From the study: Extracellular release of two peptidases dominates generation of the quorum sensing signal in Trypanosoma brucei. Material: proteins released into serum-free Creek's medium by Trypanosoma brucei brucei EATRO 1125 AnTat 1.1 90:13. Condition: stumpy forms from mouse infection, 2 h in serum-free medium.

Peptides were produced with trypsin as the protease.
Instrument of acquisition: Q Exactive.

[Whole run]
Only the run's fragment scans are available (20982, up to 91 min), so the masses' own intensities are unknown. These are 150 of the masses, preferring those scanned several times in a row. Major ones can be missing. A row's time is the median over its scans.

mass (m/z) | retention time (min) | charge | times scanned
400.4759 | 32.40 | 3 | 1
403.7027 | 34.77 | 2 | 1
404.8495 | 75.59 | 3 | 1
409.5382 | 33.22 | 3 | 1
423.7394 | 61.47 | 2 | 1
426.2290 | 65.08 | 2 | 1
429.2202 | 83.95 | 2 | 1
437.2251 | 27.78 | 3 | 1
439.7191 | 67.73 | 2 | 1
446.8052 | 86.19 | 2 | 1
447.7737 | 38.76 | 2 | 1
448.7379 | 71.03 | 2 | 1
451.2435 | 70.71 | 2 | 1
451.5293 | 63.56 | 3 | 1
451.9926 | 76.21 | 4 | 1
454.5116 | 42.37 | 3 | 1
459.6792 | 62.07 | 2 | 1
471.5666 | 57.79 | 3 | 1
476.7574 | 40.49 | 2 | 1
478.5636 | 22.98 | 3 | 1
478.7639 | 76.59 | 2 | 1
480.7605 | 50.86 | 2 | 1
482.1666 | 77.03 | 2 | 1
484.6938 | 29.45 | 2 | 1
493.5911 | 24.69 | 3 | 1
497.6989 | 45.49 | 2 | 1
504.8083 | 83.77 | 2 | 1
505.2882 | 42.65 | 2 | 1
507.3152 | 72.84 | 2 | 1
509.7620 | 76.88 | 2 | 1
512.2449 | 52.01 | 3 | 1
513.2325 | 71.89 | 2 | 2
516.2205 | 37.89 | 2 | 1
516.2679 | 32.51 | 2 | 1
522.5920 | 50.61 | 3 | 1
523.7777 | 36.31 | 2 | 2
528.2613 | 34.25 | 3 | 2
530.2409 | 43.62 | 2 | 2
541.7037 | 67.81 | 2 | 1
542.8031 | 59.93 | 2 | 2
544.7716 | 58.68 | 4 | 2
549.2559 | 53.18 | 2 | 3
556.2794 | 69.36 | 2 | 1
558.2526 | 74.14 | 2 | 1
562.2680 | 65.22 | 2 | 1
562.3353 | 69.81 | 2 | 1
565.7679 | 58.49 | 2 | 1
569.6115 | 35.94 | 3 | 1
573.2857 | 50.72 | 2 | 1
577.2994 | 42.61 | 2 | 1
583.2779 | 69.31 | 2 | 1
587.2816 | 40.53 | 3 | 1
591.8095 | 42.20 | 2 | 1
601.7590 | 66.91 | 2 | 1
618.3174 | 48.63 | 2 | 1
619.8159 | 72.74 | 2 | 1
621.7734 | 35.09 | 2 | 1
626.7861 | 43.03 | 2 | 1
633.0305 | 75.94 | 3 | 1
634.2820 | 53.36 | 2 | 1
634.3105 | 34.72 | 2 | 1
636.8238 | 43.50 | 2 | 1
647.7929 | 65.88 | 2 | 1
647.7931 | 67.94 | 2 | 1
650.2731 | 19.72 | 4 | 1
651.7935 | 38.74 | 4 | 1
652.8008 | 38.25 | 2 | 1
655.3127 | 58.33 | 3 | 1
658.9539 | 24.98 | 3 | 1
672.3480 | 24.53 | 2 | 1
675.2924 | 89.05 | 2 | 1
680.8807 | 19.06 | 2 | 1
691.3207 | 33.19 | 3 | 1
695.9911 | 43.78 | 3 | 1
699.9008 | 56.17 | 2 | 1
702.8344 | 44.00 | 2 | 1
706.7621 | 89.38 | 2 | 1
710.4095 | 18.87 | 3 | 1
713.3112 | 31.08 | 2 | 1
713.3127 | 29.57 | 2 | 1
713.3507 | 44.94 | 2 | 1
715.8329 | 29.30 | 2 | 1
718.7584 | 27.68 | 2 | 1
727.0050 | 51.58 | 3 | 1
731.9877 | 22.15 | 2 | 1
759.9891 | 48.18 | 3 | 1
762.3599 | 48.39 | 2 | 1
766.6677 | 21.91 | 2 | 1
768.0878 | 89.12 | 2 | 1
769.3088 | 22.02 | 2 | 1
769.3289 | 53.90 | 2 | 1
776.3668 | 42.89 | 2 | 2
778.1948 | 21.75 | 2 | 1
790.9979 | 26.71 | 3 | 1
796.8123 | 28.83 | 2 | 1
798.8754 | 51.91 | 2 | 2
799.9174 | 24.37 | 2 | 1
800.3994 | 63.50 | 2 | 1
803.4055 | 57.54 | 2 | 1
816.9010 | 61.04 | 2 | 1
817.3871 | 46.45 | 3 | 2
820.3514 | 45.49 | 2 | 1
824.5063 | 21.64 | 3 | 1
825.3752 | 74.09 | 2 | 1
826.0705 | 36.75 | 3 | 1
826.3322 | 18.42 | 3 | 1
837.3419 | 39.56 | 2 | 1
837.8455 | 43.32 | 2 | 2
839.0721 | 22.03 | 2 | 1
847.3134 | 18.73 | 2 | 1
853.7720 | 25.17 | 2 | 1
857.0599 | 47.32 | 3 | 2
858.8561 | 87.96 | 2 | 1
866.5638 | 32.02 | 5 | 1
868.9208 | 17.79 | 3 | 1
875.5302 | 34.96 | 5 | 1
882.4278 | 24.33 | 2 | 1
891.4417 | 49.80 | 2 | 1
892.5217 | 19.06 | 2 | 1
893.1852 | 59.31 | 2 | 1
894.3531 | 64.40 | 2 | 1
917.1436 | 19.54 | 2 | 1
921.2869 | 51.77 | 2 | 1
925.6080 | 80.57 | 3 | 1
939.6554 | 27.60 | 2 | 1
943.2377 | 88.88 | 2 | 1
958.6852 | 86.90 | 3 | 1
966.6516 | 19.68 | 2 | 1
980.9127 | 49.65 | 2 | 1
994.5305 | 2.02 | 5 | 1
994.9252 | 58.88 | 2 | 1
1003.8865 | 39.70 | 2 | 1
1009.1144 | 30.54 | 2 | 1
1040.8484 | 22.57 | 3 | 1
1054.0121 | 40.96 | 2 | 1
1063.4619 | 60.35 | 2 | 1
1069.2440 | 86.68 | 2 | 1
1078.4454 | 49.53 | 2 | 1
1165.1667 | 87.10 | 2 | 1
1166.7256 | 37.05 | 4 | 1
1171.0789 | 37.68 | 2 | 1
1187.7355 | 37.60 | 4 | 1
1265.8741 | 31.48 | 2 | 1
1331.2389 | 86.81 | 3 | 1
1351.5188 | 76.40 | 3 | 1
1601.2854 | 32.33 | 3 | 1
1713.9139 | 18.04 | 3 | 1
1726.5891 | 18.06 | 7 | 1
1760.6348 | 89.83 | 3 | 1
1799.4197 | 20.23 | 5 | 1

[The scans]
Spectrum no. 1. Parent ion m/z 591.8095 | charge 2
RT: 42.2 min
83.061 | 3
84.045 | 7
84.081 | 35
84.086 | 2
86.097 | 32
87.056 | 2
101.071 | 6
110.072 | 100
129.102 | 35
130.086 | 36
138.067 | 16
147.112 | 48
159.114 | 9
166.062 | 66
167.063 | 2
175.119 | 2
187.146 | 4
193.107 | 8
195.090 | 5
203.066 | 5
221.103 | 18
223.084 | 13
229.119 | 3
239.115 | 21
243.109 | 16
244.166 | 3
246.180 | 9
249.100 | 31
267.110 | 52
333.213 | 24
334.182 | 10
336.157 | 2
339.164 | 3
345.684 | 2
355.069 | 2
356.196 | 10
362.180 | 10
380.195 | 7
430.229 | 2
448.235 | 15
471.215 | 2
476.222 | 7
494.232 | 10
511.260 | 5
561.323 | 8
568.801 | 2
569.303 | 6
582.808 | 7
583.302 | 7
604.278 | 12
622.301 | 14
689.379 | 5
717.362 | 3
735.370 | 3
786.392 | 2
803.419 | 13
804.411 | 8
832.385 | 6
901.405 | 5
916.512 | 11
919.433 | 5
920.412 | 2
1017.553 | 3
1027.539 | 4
What each peak is:
147.112,y1 +K
246.180,y2 +V
333.213,y3 +S
448.235,y4 +D
561.323,y5 +I
689.379,y6 +Q
803.419,y7 +N
916.512,y8 +L
1017.553,y9 +T
166.062,b1 +(+27.99)-H
267.110,b2 +T
380.195,b3 +L
494.232,b4 +N
622.301,b5 +Q
735.370,b6 +I
129.102,y1-H2O
130.086,y1-NH3
430.229,y4-H2O
786.392,y7-NH3
249.100,b2-H2O
362.180,b3-H2O
476.222,b4-H2O
604.278,b5-H2O
717.362,b6-H2O
832.385,b7-H2O
919.433,b8-H2O
920.412,b8-NH3
138.067,a1
239.115,a2
582.808,parent-H2O 2+
583.302,parent-NH3 2+
203.066,int DS
229.119,int ID
243.109,int NQ
471.215,int NQID
84.045,imm Q-NH3
84.081,imm K-NH3
86.097,imm L/I
87.056,imm N
101.071,imm Q
110.072,imm H
ID: (+27.99)-HTLNQIDSVK
Assignment confidence: probable
Protein: Alpha-2-HS-glycoprotein (AHSG, P12763, Bos taurus), a common contaminant

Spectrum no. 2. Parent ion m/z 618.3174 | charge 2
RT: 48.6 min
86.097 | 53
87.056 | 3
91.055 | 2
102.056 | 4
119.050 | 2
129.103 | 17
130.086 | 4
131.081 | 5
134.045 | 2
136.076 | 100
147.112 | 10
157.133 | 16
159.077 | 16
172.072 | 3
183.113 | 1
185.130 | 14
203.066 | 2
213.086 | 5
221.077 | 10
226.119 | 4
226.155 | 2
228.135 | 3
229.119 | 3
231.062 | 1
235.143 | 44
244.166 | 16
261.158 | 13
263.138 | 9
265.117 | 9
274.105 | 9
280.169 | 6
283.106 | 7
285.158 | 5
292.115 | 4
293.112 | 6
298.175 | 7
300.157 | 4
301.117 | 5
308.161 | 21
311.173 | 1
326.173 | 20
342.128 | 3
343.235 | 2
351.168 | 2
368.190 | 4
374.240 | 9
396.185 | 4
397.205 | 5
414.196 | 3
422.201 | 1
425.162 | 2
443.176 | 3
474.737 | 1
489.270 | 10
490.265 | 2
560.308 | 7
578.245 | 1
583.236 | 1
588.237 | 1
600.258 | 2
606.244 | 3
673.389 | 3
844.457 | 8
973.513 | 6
What each peak is:
147.112,y1 +K
261.158,y2 +N
374.240,y3 +L
489.270,y4 +D
560.308,y5 +A
673.389,y6 +L
844.457,y8 +GN
973.513,y9 +E
263.138,b2 +VY
129.103,y1-H2O
130.086,y1-NH3
235.143,a2
157.133,int LA-CO
172.072,int GN
185.130,int LA
228.135,int NL
229.119,int DL
265.117,int YE-CO
283.106,int EGN-H2O
285.158,int GNL
293.112,int YE
300.157,int LAD
301.117,int EGN
86.097,imm L/I
87.056,imm N
102.056,imm E
136.076,imm Y
ID: VYEGNLADLNK
Assignment confidence: confident
Protein: Small ribosomal subunit protein eS1 (Tb10.70.3360, Q38BK6)

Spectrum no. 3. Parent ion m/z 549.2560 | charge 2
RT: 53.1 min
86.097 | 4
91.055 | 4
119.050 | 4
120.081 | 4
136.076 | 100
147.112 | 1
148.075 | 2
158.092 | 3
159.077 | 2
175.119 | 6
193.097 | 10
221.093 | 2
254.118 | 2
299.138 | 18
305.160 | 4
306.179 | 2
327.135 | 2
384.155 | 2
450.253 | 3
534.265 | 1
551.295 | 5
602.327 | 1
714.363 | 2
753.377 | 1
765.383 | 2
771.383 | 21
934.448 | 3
What each peak is:
175.119,y1 +R
450.253,y4 +GAF
551.295,y5 +T
714.363,y6 +Y
771.383,y7 +G
934.448,y8 +Y
327.135,b2 +YY
384.155,b3 +G
158.092,y1-NH3
305.160,y2-NH3
534.265,y5-NH3
753.377,y7-H2O
299.138,a2
159.077,int TG
193.097,int YG-CO
221.093,int YG
120.081,imm F
136.076,imm Y
ID: YYGYTGAFR
Assignment confidence: confident
Protein: Serotransferrin (TF, Q29443, Bos taurus), a common contaminant

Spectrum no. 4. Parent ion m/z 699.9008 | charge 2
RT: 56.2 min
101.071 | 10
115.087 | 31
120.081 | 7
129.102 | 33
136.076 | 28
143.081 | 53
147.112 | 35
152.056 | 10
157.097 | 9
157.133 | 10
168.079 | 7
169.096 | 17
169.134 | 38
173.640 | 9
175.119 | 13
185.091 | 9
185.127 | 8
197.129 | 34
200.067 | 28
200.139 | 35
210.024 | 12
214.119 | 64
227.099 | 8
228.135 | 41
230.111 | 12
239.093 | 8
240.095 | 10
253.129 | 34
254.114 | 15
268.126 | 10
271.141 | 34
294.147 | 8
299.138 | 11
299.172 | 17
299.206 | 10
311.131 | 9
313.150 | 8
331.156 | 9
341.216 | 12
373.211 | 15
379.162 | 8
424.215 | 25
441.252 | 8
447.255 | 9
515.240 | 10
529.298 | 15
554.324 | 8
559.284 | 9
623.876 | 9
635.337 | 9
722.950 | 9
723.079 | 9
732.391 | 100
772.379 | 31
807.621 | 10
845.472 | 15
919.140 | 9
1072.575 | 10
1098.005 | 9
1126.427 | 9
What each peak is:
147.112,y1 +K
447.255,y5
635.337,y7 +ST
732.391,y8 +P
845.472,y9 +I
143.081,b2 +AA
214.119,b3 +A
441.252,b5 +LN
554.324,b6 +I
129.102,y1-H2O
200.139,y2-H2O
424.215,b5-NH3
115.087,a2
230.111,int TGA
299.172,int ALN
341.216,int LNI
ID: AAALNIIPSTTGAAK
Assignment confidence: confident
Protein: Glyceraldehyde-3-phosphate dehydrogenase, glycosomal (P22512)

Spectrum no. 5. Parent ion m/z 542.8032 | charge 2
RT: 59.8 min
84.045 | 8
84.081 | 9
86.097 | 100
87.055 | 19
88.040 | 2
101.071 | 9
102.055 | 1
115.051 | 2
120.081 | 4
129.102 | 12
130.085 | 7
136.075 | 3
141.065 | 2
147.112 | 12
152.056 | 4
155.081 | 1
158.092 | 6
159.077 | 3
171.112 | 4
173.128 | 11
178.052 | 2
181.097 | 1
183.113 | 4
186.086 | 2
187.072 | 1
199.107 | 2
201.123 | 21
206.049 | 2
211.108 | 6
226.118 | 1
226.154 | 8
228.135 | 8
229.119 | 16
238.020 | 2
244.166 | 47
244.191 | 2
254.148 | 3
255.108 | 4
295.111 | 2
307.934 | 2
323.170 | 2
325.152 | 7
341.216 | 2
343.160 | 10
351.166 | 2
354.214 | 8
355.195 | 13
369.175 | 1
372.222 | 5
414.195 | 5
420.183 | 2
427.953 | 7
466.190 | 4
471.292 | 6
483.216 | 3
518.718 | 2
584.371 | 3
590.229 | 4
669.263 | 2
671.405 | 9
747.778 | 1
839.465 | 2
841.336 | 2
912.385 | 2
What each peak is:
147.112,y1 +K
244.166,y2 +P
372.222,y3 +Q
471.292,y4 +V
584.371,y5 +I
671.405,y6 +S
229.119,b2 +(+27.99)-SL
343.160,b3 +N
414.195,b4 +A
129.102,y1-H2O
130.085,y1-NH3
226.154,y2-H2O
354.214,y3-H2O
355.195,y3-NH3
839.465,y8-NH3
211.108,b2-H2O
325.152,b3-H2O
483.216,b5-H2O
88.040,a1
201.123,a2
141.065,int AS-H2O
158.092,int NA-CO
159.077,int AS
186.086,int NA
226.118,int QP
228.135,int LN
341.216,int IVQ
84.045,imm Q-NH3
84.081,imm K-NH3
86.097,imm L/I
87.055,imm N
101.071,imm Q
ID: (+27.99)-SLNASIVQPK
Assignment confidence: probable
Protein: carboxypeptidase Taq (Tb11.02.0100, Q386R0)

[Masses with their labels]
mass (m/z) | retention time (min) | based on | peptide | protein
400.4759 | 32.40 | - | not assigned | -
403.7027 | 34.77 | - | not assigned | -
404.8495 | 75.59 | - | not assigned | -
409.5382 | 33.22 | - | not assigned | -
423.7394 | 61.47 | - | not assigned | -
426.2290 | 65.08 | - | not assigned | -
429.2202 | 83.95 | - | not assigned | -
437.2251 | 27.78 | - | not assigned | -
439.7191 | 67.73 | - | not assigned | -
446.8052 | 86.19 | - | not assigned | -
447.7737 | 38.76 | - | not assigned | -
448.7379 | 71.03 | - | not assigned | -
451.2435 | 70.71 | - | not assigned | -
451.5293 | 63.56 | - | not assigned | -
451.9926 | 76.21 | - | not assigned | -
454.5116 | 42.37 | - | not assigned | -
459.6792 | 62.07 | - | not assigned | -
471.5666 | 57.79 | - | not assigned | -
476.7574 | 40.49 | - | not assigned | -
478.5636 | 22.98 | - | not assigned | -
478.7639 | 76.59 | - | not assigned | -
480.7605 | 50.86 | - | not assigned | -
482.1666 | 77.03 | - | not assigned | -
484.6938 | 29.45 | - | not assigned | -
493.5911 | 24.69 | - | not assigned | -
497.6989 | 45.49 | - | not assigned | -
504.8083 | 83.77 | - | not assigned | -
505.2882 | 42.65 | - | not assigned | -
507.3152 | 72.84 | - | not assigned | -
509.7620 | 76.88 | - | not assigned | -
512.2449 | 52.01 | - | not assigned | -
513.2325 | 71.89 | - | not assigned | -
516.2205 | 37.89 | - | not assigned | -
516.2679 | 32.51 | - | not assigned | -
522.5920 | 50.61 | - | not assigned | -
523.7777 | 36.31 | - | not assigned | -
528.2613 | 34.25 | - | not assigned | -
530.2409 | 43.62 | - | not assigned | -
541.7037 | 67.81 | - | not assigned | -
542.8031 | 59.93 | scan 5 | (+27.99)-SLNASIVQPK | carboxypeptidase Taq (Q386R0)
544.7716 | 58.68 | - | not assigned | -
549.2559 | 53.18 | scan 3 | YYGYTGAFR | TF of Bos taurus, a contaminant
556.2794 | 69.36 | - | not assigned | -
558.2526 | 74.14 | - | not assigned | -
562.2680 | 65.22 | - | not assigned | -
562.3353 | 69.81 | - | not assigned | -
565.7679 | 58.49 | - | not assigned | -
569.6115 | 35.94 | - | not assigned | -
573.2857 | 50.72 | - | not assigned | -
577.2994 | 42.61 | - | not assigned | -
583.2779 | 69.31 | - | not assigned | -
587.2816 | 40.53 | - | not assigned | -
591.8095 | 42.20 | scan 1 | (+27.99)-HTLNQIDSVK | AHSG of Bos taurus, a contaminant
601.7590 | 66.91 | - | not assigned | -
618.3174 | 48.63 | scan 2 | VYEGNLADLNK | Small ribosomal subunit protein eS1 (Q38BK6)
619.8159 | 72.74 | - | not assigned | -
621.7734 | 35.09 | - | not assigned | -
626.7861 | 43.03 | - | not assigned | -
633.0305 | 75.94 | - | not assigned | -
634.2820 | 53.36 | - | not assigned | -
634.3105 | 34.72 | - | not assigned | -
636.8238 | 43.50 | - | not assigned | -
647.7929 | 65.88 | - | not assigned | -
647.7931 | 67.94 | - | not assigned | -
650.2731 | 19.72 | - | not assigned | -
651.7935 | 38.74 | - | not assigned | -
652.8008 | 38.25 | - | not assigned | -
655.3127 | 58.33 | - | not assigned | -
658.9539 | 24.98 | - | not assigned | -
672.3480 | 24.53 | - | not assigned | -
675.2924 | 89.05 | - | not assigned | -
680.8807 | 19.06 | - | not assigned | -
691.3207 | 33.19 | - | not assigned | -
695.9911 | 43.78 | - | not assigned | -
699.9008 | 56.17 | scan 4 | AAALNIIPSTTGAAK | Glyceraldehyde-3-phosphate dehydrogenase, glycosomal (P22512)
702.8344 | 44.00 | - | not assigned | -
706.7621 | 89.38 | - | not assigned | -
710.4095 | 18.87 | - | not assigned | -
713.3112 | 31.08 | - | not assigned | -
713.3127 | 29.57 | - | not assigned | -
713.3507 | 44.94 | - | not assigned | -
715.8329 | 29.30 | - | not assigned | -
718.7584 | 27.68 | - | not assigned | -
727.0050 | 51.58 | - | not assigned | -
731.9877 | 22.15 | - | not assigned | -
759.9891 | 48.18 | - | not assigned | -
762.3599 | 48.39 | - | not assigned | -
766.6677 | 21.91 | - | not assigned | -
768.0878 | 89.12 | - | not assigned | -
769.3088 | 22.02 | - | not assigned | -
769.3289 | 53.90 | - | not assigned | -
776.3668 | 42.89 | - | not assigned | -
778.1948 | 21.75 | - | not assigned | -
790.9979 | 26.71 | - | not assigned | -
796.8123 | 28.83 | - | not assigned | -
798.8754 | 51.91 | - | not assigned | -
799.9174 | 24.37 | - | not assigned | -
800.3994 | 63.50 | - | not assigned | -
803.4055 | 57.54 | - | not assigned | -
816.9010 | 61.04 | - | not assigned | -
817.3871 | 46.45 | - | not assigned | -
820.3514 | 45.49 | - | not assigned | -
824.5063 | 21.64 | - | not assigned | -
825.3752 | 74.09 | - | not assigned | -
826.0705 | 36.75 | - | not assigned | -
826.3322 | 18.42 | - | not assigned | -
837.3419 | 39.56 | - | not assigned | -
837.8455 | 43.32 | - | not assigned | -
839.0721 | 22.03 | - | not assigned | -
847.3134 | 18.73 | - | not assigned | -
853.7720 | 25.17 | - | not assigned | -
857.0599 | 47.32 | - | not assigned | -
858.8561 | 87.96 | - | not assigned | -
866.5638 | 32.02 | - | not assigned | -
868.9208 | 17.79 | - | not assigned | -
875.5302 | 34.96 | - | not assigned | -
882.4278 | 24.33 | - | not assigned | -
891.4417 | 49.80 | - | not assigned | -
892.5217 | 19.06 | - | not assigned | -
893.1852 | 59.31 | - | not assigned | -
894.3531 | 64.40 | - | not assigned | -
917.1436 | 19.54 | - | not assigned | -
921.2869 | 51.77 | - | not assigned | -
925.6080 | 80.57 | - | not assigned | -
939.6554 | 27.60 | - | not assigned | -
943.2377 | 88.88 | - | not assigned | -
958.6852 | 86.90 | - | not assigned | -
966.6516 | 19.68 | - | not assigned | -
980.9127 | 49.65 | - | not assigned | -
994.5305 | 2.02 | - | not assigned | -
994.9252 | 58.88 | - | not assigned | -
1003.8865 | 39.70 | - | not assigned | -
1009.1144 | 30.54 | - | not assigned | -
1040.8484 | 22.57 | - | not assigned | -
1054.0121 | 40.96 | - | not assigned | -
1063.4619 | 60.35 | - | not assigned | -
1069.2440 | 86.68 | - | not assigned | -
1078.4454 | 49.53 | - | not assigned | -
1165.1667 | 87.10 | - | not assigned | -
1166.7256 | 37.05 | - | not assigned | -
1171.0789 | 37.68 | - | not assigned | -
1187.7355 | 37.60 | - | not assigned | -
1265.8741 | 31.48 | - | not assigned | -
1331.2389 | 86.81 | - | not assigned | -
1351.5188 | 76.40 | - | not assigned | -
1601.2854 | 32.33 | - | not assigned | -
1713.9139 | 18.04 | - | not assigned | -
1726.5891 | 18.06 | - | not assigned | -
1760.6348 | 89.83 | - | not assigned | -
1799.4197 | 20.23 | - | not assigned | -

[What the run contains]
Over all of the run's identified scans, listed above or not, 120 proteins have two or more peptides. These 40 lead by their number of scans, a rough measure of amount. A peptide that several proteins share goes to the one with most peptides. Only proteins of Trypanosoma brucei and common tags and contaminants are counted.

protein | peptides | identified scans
Albumin (ALB, P02769, Bos taurus), a common contaminant | 35 | 62
Serotransferrin (TF, Q29443, Bos taurus), a common contaminant | 36 | 52
Variant surface glycoprotein AnTaT 1.1 (P06015) | 16 | 40
phosphopyruvate hydratase (Tb10.70.4740, Q38BV6) | 15 | 17
Heat shock 70 kDa protein 4 (P11145) | 11 | 15
Alpha-1-antiproteinase (SERPINA1, P34955, Bos taurus), a common contaminant | 10 | 13
Fructose-bisphosphate aldolase, glycosomal (ALD, P07752) | 10 | 12
Heat shock protein 83 (HSP83, P12861) | 10 | 11
Elongation factor 2 (Tb10.70.2650, Q38BE4) | 10 | 11
Alpha-2-macroglobulin (A2M, Q7SIH1, Bos taurus), a common contaminant | 9 | 11
Multifunctional fusion protein (Tb10.70.4280, Q38BS5) | 9 | 11
carboxypeptidase Taq (Tb11.02.0100, Q386R0) | 9 | 11
Retrotransposon hot spot (RHS) protein, putative (3B10.190, Q584M7) | 9 | 10
Serine protease 1 (PRSS1, P00760, Bos taurus), a common contaminant | 7 | 10
Alpha-2-HS-glycoprotein (AHSG, P12763, Bos taurus), a common contaminant | 6 | 10
Arginine kinase (Tb09.160.4590, Q38EU9) | 8 | 9
thioredoxin-dependent peroxiredoxin (Tb09.160.4250, Q38EX8) | 4 | 9
Keratin, type I cytoskeletal 10 (KRT10, P13645, Homo sapiens), a common contaminant | 7 | 8
Dihydrolipoyl dehydrogenase (Q04933) | 6 | 7
Glyceraldehyde-3-phosphate dehydrogenase, cytosolic (P10097) | 6 | 7
Apolipoprotein A-I (APOA1, P15497, Bos taurus), a common contaminant | 6 | 7
Keratin, type II cytoskeletal 1 (KRT1, P04264, Homo sapiens), a common contaminant | 6 | 7
Aminopeptidase, putative (Tb11.02.4440, Q385B0) | 6 | 7
SET domain-containing protein (Tb09.211.1620, Q38DZ4) | 6 | 6
Aminopeptidase (Tb11.02.1070, Q386F5) | 6 | 6
Heat shock protein, putative (Tb10.389.0880, Q388X2) | 6 | 6
aspartate carbamoyltransferase (Tb05.6E7.770, Q57U84) | 6 | 6
Large ribosomal subunit protein uL4 (RPL4, P49669) | 5 | 6
Glyceraldehyde-3-phosphate dehydrogenase, glycosomal (P22512) | 5 | 6
Glycerol kinase, glycosomal (GK, Q9NJP9) | 5 | 6
Adenosine kinase (Tb06.4M18.780, Q584S0) | 5 | 6
40S ribosomal protein S4 (Tb11.02.1085, Q386F2) | 4 | 6
Adenylosuccinate synthetase (Tb11.02.1120, Q386E7) | 5 | 5
Uncharacterized protein (Tb11.01.8770, Q380Y7) | 5 | 5
Small ribosomal subunit protein RACK1 (P69103) | 4 | 5
Succinate--CoA ligase [ADP-forming] subunit beta, mitochondrial (Tb10.6k15.3250, Q38AM2) | 4 | 5
Kynurenine aminotransferase, putative (Tb10.389.1810, Q389E5) | 4 | 5
14-3-3-like protein, putative (Tb11.02.4700, Q384Y3) | 4 | 5
Nucleoside diphosphate kinase (Tb11.01.7800, Q381H3) | 4 | 5
Keratin, type I cytoskeletal 9 (KRT9, P35527, Homo sapiens), a common contaminant | 3 | 5